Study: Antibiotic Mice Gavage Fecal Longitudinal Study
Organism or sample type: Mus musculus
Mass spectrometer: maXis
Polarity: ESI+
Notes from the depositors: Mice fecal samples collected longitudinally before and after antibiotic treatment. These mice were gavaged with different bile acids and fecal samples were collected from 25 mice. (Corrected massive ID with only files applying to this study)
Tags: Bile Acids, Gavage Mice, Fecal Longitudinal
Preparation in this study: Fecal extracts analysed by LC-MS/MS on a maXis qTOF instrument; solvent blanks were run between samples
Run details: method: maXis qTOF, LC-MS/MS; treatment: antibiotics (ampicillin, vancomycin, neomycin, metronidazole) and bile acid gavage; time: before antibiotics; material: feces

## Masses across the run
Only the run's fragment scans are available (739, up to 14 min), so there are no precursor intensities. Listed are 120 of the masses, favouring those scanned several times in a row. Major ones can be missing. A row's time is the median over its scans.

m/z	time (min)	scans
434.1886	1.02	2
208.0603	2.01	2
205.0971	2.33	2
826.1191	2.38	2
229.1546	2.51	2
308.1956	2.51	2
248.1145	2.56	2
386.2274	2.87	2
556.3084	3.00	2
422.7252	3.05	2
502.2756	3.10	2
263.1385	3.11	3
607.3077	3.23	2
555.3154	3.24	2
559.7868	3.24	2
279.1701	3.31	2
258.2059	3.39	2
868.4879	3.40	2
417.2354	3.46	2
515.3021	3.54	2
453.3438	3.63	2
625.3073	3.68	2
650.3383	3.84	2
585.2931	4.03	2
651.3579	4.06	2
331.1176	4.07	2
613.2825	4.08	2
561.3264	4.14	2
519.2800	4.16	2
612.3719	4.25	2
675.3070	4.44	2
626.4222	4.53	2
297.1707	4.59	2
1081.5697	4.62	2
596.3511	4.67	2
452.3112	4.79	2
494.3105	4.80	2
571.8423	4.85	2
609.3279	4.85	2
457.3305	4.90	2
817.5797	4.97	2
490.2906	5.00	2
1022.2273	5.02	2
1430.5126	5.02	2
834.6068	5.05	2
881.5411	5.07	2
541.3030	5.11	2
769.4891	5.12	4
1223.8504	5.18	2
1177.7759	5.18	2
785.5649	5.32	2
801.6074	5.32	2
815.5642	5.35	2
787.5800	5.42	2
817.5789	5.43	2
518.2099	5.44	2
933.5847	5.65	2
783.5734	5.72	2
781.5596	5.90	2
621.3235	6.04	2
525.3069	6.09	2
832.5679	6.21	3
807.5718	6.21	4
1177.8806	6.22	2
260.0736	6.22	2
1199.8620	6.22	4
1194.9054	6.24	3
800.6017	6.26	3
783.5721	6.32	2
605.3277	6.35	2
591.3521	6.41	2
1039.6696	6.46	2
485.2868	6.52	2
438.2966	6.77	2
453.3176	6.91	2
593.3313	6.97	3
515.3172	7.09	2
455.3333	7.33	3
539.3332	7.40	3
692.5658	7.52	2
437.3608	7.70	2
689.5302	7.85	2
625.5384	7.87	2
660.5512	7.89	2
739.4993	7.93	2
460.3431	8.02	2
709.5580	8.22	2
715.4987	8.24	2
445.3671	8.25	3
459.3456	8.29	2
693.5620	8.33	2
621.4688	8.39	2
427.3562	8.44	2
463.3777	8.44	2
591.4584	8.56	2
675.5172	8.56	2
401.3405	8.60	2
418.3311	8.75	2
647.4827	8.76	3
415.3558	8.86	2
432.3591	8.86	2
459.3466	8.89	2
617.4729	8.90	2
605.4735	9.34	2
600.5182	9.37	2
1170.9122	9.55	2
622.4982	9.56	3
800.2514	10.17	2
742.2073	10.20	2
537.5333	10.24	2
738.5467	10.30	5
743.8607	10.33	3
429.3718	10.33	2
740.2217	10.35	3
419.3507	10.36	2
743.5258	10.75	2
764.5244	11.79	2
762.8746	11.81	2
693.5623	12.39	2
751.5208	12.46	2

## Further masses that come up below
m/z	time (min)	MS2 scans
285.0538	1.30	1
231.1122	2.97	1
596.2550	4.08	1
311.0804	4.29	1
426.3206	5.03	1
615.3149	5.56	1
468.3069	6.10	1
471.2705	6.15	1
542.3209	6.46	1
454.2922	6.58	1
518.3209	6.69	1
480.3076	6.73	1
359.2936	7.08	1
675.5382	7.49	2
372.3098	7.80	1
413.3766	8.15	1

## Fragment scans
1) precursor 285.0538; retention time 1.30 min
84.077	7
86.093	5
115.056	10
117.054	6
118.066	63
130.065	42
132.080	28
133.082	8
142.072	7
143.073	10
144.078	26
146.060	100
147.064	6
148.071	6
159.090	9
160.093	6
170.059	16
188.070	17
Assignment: [M+H]+ of C11H12N2O5S; best candidate, uncertain: 3-(1H-indol-3-yl)-2-(sulfoamino)propanoic acid, O=C(O)C(Cc1c[nH]c2ccccc12)NS(=O)(=O)O.
Fragment ions:
  188.070 = C11H10NO2+
  146.060 = C9H8NO+
  132.080 = C9H10N+
  130.065 = C9H8N+
  117.054 = C5H9O3+
Chance of each structure for C11H12N2O5S [M+H]+:
  3-(1H-indol-3-yl)-2-(sulfoamino)propanoic acid, O=C(O)C(Cc1c[nH]c2ccccc12)NS(=O)(=O)O: 0.56
  sulfo (2S)-2-amino-3-(1H-indol-3-yl)propanoate, NC(Cc1c[nH]c2ccccc12)C(=O)OS(=O)(=O)O: 0.03
  none of these: 0.41

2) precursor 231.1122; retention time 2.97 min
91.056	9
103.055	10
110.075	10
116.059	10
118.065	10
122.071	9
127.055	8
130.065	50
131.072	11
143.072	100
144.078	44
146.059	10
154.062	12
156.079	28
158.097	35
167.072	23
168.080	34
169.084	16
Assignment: [M+H]+ of C13H14N2O2; best candidate, uncertain: Tetrahydroharman-3-carboxylic acid, CC1NC(C(=O)O)Cc2c1[nH]c1ccccc21.
Fragment ions:
  168.080 = C12H10N+
  167.072 = C12H9N+•
  158.097 = C11H12N+
  146.059 = C9H8NO+
  143.072 = C10H9N+•
  131.072 = C9H9N+•
  130.065 = C9H8N+
  127.055 = C10H7+
  118.065 = C8H8N+
  103.055 = C8H7+
Chance of each structure for C13H14N2O2 [M+H]+:
  Tetrahydroharman-3-carboxylic acid, CC1NC(C(=O)O)Cc2c1[nH]c1ccccc21: 0.69
  CC1c2c([nH]c3ccccc23)CNC1C(=O)O: 0.04
  none of these: 0.27

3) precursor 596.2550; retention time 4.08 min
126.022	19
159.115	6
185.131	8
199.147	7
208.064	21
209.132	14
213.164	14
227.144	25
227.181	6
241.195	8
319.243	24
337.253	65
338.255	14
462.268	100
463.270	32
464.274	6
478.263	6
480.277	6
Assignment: [M+H]+ of C26H45NO10S2; a weak lead is 3-Sulfocholyltaurine, CC(CCC(=O)NCCS(=O)(=O)O)C1CCC2C3C(O)CC4CC(OS(=O)(=O)O)CCC4(C)C3CC(O)C12C or something close to it. Class: Steroids and steroid derivatives.
Fragment ions:
  337.253 = C24H33O+
  319.243 = C24H31+
  241.195 = C18H25+
  227.144 = C16H19O+
  213.164 = C16H21+
  209.132 = C16H17+
  208.064 = C7H14NO4S+
  199.147 = C15H19+
  185.131 = C14H17+
  126.022 = C2H8NO3S+
Chance of each structure for C26H45NO10S2 [M+H]+:
  3-Sulfocholyltaurine, CC(CCC(=O)NCCS(=O)(=O)O)C1CCC2C3C(O)CC4CC(OS(=O)(=O)O)CCC4(C)C3CC(O)C12C: 0.40
  CC(CCC(=O)NCCS(=O)(=O)O)C1CCC2C3C(OS(=O)(=O)O)CC4CC(O)CCC4(C)C3CC(O)C12C: 0.13
  CC(CCC(=O)NCCS(=O)(=O)O)C1CCC2C3C(OS(=O)(=O)O)C(O)C4CC(O)CCC4(C)C3CCC12C: 0.06
  none of these: 0.41

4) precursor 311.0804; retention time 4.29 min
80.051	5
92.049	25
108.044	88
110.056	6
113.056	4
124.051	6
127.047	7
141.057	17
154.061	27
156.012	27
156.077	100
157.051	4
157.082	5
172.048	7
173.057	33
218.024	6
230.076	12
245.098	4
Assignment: Likely Sulfadimethoxine, COc1cc(NS(=O)(=O)c2ccc(N)cc2)nc(OC)n1 or a close isomer (C12H14N4O4S, [M+H]+).
Fragment ions:
  157.051 = C8H5N4+
  156.077 = C6H10N3O2+
  156.012 = C6H6NO2S+
  154.061 = C6H8N3O2+
  141.057 = C10H7N+•
  124.051 = C5H6N3O+
  108.044 = C6H6NO+
  92.049 = C6H6N+
Chance of each structure for C12H14N4O4S [M+H]+:
  Sulfadimethoxine, COc1cc(NS(=O)(=O)c2ccc(N)cc2)nc(OC)n1: 0.35
  Sulfadoxine, COc1ncnc(NS(=O)(=O)c2ccc(N)cc2)c1OC: 0.11
  sulphamoprine, COc1cc(OC)nc(NS(=O)(=O)c2ccc(N)cc2)n1: 0.04
  none of these: 0.50

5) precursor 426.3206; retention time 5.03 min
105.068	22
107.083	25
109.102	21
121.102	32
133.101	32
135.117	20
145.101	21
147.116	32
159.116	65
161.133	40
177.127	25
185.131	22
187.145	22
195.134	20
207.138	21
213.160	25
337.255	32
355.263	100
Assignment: [M+NH4]+ of C24H40O5; best candidate, uncertain: Muricholic acid, CC(CCC(=O)O)C1CCC2C3C(O)C(O)C4CC(O)CCC4(C)C3CCC12C. Class: Steroids and steroid derivatives.
Fragment ions:
  355.263 = C24H35O2+
  207.138 = C13H19O2+
  177.127 = C12H17O+
  161.133 = C12H17+
  159.116 = C12H15+
  147.116 = C11H15+
  145.101 = C11H13+
  135.117 = C10H15+
  133.101 = C10H13+
  121.102 = C9H13+
  109.102 = C8H13+
Chance of each structure for C24H40O5 [M+NH4]+:
  Muricholic acid, CC(CCC(=O)O)C1CCC2C3C(O)C(O)C4CC(O)CCC4(C)C3CCC12C: 0.69
  CC(CCC(=O)O)C1CCC2C3C(O)CC4CC(O)CCC4(C)C3C(O)CC12C: 0.05
  none of these: 0.26

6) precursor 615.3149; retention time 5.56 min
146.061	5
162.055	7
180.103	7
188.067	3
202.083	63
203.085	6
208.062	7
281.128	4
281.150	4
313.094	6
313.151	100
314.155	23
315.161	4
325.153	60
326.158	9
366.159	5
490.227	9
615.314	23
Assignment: Likely Urobilinogen, CCC1=C(C)C(Cc2[nH]c(Cc3[nH]c(CC4NC(=O)C(C)=C4CC)c(C)c3CCC(=O)O)c(CCC(=O)O)c2C)NC1=O (C33H44N4O6, [M+Na]+). Class: Tetrapyrroles and derivatives.
Fragment ions:
  615.314 = C33H44N4NaO6+ precursor
  202.083 = C10H13NNaO2+
  162.055 = C9H8NO2+
  146.061 = C9H8NO+
Chance of each structure for C33H44N4O6 [M+Na]+:
  Urobilinogen, CCC1=C(C)C(Cc2[nH]c(Cc3[nH]c(CC4NC(=O)C(C)=C4CC)c(C)c3CCC(=O)O)c(CCC(=O)O)c2C)NC1=O: 0.70
  CCC1=C(C)C(Cc2[nH]c(Cc3[nH]c(CC4NC(=O)C(CC)=C4C)c(C)c3CCC(=O)O)c(CCC(=O)O)c2C)NC1=O: 0.08
  none of these: 0.22

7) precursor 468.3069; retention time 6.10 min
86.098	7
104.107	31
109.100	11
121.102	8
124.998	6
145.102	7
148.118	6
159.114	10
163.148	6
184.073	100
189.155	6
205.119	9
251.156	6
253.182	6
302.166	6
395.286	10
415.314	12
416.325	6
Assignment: LPC 14:0, C22H46NO7P, [M+H]+; lysophosphatidylcholine by its class-specific fragments. Branching and the place of the chain on the backbone are not determined.
Fragment ions:
  184.073 = C5H15NO4P+
  163.148 = C12H19+
  145.102 = C11H13+
  121.102 = C9H13+
  109.100 = C8H13+
  104.107 = C5H14NO+

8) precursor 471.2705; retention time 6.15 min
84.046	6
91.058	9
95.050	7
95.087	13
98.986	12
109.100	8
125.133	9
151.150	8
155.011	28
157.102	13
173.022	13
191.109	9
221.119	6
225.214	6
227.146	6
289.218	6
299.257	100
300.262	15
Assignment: Probably LPG 15:0, C21H43O9P, as [M+H]+.
Fragment ions:
  299.257 = C18H35O3+
  173.022 = C3H10O6P+
  157.102 = C12H13+
  155.011 = C3H8O5P+
  125.133 = C9H17+
  109.100 = C8H13+

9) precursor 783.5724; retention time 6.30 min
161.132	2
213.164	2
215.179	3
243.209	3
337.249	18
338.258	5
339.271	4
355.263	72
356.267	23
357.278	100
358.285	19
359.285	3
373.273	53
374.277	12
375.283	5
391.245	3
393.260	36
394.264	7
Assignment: [M+H]+ of C48H78O8; a weak lead is CC(CCC(=O)O)C1CCC2C3C(O)CC4CC(OC(=O)CCC(C)C5CCC6C7C(O)CC8CC(O)CCC8(C)C7CC(O)C56C)CCC4(C)C3CCC12C or something close to it.
Fragment ions:
  373.273 = C24H37O3+
  358.285 = C24H38O2+•
  357.278 = C24H37O2+
  355.263 = C24H35O2+
Chance of each structure for C48H78O8 [M+H]+:
  CC(CCC(=O)O)C1CCC2C3C(O)CC4CC(OC(=O)CCC(C)C5CCC6C7C(O)CC8CC(O)CCC8(C)C7CC(O)C56C)CCC4(C)C3CCC12C: 0.38
  CC(CCC(=O)OC1CCC2(C)C(C1)CC(O)C1C2CC(O)C2(C)C(C(C)CCC(=O)O)CCC12)C1CCC2C3CCC4CC(O)CCC4(C)C3CC(O)C12C: 0.10
  CC(CCC(=O)OC1CCC2(C)C(C1)CC(O)C1C2CC(O)C2(C)C(C(C)CCC(=O)O)CCC12)C1CCC2C3C(O)CC4CC(O)CCC4(C)C3CCC12C: 0.07
  none of these: 0.45

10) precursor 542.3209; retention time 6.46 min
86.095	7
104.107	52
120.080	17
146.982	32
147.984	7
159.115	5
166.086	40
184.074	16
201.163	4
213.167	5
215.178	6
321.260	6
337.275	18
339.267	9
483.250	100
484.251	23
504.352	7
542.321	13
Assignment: Tentatively the lipid LPC 20:5 (C28H48NO7P, [M+H]+). A better scan would help confirm this.
Fragment ions:
  542.321 = C28H49NO7P+ precursor
  483.250 = C25H40O7P+
  337.275 = C21H37O3+
  201.163 = C15H21+
  184.074 = C5H15NO4P+
  166.086 = C9H12NO2+
  120.080 = C8H10N+
  104.107 = C5H14NO+

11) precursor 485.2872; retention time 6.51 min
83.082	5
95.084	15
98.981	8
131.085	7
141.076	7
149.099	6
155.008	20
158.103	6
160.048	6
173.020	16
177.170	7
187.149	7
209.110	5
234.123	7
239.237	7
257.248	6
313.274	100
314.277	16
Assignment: Probably LPG 16:0, C22H45O9P, as [M+H]+.
Fragment ions:
  313.274 = C19H37O3+
  257.248 = C16H33O2+
  239.237 = C16H31O+
  187.149 = C14H19+
  173.020 = C3H10O6P+
  131.085 = C10H11+

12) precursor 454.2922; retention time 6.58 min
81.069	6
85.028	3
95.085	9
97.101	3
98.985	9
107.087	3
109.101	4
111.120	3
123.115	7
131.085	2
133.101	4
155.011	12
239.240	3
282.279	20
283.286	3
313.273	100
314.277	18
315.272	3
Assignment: Fragments are those of a lysophosphatidylethanolamine. Mass fits LPE 16:0, C21H44NO7P, as [M+H]+.
Fragment ions:
  313.273 = C19H37O3+
  282.279 = C18H36NO+
  155.011 = C3H8O5P+
  109.101 = C8H13+
  98.985 = H4O4P+
  95.085 = C7H11+
  81.069 = C6H9+

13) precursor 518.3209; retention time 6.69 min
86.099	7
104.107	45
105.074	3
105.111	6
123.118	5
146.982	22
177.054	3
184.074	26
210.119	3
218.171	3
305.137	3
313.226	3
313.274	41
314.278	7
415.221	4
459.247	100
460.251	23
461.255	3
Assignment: C24H50NO7P, [M+Na]+: LPC 16:0 or an isomer (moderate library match).
Fragment ions:
  459.247 = C21H41NaO7P+
  415.221 = C19H37NaO6P+
  313.274 = C19H37O3+
  146.982 = C2H5NaO4P+
  104.107 = C5H14NO+

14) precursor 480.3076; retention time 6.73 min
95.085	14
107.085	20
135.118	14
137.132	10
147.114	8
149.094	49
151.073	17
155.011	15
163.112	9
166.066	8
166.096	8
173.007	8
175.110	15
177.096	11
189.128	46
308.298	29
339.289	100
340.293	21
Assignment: [M+H]+ of LPE 18:1, C23H46NO7P (rule-based lipid annotation). The chain is known only by its carbons and double bonds.
Fragment ions:
  339.289 = C21H39O3+
  189.128 = C13H17O+
  166.066 = C12H8N+
  163.112 = C11H15O+
  155.011 = C3H8O5P+
  137.132 = C10H17+
  107.085 = C8H11+
  95.085 = C7H11+

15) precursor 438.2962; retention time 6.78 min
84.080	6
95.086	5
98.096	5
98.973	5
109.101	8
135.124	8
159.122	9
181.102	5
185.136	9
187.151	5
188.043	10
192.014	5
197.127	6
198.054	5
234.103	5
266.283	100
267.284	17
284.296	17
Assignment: Probably LPE O-16:1, C21H44NO6P, as [M+H]+.
Fragment ions:
  284.296 = C18H38NO+
  266.283 = C18H36N+
  181.102 = C14H13+
  109.101 = C8H13+
  98.096 = C6H12N+
  95.086 = C7H11+
  84.080 = C5H10N+

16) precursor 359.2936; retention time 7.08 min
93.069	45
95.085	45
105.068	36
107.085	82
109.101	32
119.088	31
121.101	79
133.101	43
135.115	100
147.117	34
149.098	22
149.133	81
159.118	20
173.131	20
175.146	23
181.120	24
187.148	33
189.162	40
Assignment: [M+H-H2O]+ of C24H40O3; best candidate, uncertain: Lithocholic acid, CC(CCC(=O)O)C1CCC2C3CCC4CC(O)CCC4(C)C3CCC12C.

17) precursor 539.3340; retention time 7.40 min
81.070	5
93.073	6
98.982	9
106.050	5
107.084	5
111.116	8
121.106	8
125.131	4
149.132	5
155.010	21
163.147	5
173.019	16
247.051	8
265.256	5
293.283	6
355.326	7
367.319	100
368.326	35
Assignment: Probably LPG 20:1, C26H51O9P, as [M+H]+.
Fragment ions:
  367.319 = C23H43O3+
  293.283 = C20H37O+
  247.051 = C13H12O3P+
  155.010 = C3H8O5P+
  149.132 = C11H17+
  111.116 = C8H15+
  81.070 = C6H9+

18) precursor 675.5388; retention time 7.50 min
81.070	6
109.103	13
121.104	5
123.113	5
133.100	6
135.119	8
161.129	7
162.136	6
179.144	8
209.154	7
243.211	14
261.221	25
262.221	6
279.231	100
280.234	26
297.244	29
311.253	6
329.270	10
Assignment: Tentatively the lipid PE-Cer 35:1;O2 (C37H75N2O6P, [M+H]+). A better scan would help confirm this.
Fragment ions:
  279.231 = C18H31O2+
  261.221 = C18H29O+
  243.211 = C18H27+
  209.154 = C13H21O2+
  161.129 = C7H17N2O2+
  81.070 = C6H9+

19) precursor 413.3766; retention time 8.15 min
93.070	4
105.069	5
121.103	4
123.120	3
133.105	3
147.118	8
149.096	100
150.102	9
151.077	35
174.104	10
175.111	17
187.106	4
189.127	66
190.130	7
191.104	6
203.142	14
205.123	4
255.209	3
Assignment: [M+H-H2O]+ of C29H50O2; a weak lead is alpha-Tocopherol, Cc1c(C)c2c(c(C)c1O)CCC(C)(CCCC(C)CCCC(C)CCCC(C)C)O2 or something close to it.
Fragment ions:
  203.142 = C14H19O+
  189.127 = C13H17O+
  175.111 = C12H15O+
  149.096 = C10H13O+
  105.069 = C8H9+

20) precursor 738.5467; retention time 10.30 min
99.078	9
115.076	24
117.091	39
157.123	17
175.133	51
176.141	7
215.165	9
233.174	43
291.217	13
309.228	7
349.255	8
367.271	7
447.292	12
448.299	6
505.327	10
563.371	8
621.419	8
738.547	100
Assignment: Probably HexCer 34:1;O3, C40H77NO9, as [M+Na]+. This ion alone may not settle the call.
Fragment ions:
  738.547 = C40H77NNaO9+ precursor
  447.292 = C21H44NaO8+
  309.228 = C15H33O6+
  291.217 = C15H31O5+
  233.174 = C12H25O4+
  215.165 = C12H23O3+
  176.141 = C10H19NNa+
  175.133 = C9H19O3+
  157.123 = C9H17O2+
  117.091 = C6H13O2+

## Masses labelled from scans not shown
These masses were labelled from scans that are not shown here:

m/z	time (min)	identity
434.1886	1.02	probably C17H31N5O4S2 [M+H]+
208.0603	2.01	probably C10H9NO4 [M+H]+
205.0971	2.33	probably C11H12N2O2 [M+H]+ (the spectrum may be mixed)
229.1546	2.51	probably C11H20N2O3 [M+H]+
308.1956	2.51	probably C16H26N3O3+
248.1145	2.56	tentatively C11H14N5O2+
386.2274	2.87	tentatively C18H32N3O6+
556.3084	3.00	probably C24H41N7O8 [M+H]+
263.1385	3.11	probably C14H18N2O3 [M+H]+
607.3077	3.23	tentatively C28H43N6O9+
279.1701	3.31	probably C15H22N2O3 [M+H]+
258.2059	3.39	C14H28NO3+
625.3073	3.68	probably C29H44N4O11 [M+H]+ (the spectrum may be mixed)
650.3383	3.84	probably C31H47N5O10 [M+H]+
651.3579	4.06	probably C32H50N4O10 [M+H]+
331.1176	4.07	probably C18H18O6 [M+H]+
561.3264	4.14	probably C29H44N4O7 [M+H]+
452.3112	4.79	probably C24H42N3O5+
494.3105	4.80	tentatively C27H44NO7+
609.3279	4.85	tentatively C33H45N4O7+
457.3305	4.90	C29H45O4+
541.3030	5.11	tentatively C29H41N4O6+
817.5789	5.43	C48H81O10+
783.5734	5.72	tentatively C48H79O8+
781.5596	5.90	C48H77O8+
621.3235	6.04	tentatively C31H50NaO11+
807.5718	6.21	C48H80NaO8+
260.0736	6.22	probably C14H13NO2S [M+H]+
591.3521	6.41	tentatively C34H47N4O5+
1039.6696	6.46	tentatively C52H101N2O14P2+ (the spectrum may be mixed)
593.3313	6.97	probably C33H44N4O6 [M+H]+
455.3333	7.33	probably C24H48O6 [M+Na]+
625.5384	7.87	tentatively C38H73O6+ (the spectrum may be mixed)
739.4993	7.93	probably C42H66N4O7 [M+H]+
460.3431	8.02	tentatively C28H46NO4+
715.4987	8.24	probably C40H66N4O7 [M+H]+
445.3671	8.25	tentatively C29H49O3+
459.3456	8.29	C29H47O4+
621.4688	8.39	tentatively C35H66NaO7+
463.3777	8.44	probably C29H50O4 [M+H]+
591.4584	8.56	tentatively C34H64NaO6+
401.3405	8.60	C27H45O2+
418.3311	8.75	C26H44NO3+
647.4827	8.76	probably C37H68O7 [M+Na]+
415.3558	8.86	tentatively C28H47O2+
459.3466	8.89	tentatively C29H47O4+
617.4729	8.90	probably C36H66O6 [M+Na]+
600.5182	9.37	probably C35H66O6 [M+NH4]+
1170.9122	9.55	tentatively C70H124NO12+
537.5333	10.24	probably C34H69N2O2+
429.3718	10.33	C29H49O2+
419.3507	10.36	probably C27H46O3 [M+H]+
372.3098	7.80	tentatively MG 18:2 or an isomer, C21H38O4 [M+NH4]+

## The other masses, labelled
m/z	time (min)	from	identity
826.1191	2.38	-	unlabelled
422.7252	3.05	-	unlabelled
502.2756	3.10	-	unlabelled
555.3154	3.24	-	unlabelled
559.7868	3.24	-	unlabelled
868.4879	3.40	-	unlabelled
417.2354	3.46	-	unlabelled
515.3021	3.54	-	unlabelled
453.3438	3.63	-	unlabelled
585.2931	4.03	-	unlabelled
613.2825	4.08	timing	probably [M+NH4]+ of the molecule that gives 596.2550 (tentatively 3-Sulfocholyltaurine or an isomer)
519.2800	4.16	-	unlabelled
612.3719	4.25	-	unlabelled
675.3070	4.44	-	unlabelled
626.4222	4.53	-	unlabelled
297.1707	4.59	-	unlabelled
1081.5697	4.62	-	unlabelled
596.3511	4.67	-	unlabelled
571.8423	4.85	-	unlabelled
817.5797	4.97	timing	probably [2M+H]+ of the molecule that gives 426.3206 (tentatively Muricholic acid)
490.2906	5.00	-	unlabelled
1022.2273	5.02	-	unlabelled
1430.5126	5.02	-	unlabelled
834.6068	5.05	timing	probably [2M+NH4]+ of the molecule that gives 426.3206 (tentatively Muricholic acid)
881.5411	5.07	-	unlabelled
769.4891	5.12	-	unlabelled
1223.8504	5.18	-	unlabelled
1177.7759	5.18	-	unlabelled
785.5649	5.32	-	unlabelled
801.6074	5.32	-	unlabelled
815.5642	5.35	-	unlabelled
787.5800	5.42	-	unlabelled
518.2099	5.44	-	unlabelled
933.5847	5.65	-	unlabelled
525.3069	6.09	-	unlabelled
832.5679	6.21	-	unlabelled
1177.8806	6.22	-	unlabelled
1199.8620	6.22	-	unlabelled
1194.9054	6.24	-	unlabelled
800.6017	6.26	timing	probably [M+NH4]+ of the molecule that gives 783.5721 (C48H78O8)
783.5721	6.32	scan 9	tentatively CC(CCC(=O)O)C1CCC2C3C(O)CC4CC(OC(=O)CCC(C)C5CCC6C7C(O)CC8CC(O)CCC8(C)C7CC(O)C56C)CCC4(C)C3CCC12C or an isomer, C48H78O8 [M+H]+
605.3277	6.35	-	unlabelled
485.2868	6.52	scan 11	likely LPG 16:0, C22H45O9P [M+H]+
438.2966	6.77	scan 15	likely LPE O-16:1, C21H44NO6P [M+H]+
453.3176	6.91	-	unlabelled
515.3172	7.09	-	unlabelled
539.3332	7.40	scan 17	likely LPG 20:1, C26H51O9P [M+H]+
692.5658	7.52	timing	probably [M+NH4]+ of the molecule that gives 675.5382 (tentatively PE-Cer 35:1;O2)
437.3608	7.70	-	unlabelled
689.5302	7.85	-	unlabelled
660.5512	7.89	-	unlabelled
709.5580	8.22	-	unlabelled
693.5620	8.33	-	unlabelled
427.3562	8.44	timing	probably [M+H-2H2O]+ of the molecule that gives 463.3777 (C29H50O4)
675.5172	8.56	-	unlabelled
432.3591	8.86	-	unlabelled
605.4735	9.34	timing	probably [M+Na]+ of the molecule that gives 600.5182 (C35H66O6)
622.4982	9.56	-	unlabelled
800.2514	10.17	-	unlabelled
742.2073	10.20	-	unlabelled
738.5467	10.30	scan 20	likely HexCer 34:1;O3, C40H77NO9 [M+Na]+
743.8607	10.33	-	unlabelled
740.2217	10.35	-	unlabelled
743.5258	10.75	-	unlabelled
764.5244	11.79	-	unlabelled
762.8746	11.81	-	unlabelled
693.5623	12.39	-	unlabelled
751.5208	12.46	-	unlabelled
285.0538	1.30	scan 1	tentatively 3-(1H-indol-3-yl)-2-(sulfoamino)propanoic acid, C11H12N2O5S [M+H]+
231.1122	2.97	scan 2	tentatively Tetrahydroharman-3-carboxylic acid, C13H14N2O2 [M+H]+
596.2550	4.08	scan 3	tentatively 3-Sulfocholyltaurine or an isomer, C26H45NO10S2 [M+H]+
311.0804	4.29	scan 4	likely Sulfadimethoxine or an isomer, C12H14N4O4S [M+H]+, often an added standard
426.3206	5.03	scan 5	tentatively Muricholic acid, C24H40O5 [M+NH4]+
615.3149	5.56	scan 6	likely Urobilinogen, C33H44N4O6 [M+Na]+
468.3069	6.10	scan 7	LPC 14:0, C22H46NO7P [M+H]+
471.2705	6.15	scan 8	likely LPG 15:0, C21H43O9P [M+H]+
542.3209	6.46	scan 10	tentatively LPC 20:5, C28H48NO7P [M+H]+
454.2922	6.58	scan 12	LPE 16:0, C21H44NO7P [M+H]+
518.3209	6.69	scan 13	tentatively LPC 16:0 or an isomer, C24H50NO7P [M+Na]+
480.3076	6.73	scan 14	LPE 18:1, C23H46NO7P [M+H]+
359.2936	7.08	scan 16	tentatively Lithocholic acid, C24H40O3 [M+H-H2O]+
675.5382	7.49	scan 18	tentatively PE-Cer 35:1;O2, C37H75N2O6P [M+H]+
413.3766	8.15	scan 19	tentatively alpha-Tocopherol or an isomer, C29H50O2 [M+H-H2O]+

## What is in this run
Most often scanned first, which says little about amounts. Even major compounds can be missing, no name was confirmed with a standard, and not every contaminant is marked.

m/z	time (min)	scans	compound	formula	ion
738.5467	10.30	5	likely HexCer 34:1;O3	C40H77NO9	[M+Na]+
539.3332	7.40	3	likely LPG 20:1	C26H51O9P	[M+H]+
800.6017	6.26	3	tentatively CC(CCC(=O)O)C1CCC2C3C(O)CC4CC(OC(=O)CCC(C)C5CCC6C7C(O)CC8CC(O)CCC8(C)C7CC(O)C56C)CCC4(C)C3CCC12C or an isomer	C48H78O8	probably [M+NH4]+
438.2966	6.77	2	likely LPE O-16:1	C21H44NO6P	[M+H]+
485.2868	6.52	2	likely LPG 16:0	C22H45O9P	[M+H]+
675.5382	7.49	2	tentatively PE-Cer 35:1;O2	C37H75N2O6P	[M+H]+
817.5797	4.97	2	tentatively Muricholic acid	C24H40O5	probably [2M+H]+
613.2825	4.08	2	tentatively 3-Sulfocholyltaurine or an isomer	C26H45NO10S2	probably [M+NH4]+
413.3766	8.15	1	tentatively alpha-Tocopherol or an isomer	C29H50O2	[M+H-H2O]+
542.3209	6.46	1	tentatively LPC 20:5	C28H48NO7P	[M+H]+
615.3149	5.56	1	likely Urobilinogen	C33H44N4O6	[M+Na]+
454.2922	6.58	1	LPE 16:0	C21H44NO7P	[M+H]+
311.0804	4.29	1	likely Sulfadimethoxine or an isomer, often an added standard	C12H14N4O4S	[M+H]+
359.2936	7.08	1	tentatively Lithocholic acid	C24H40O3	[M+H-H2O]+
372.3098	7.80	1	tentatively MG 18:2 or an isomer	C21H38O4	[M+NH4]+
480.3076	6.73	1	LPE 18:1	C23H46NO7P	[M+H]+
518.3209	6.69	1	tentatively LPC 16:0 or an isomer	C24H50NO7P	[M+Na]+
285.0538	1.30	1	tentatively 3-(1H-indol-3-yl)-2-(sulfoamino)propanoic acid	C11H12N2O5S	[M+H]+
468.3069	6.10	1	LPC 14:0	C22H46NO7P	[M+H]+
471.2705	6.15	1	likely LPG 15:0	C21H43O9P	[M+H]+
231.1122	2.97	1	tentatively Tetrahydroharman-3-carboxylic acid	C13H14N2O2	[M+H]+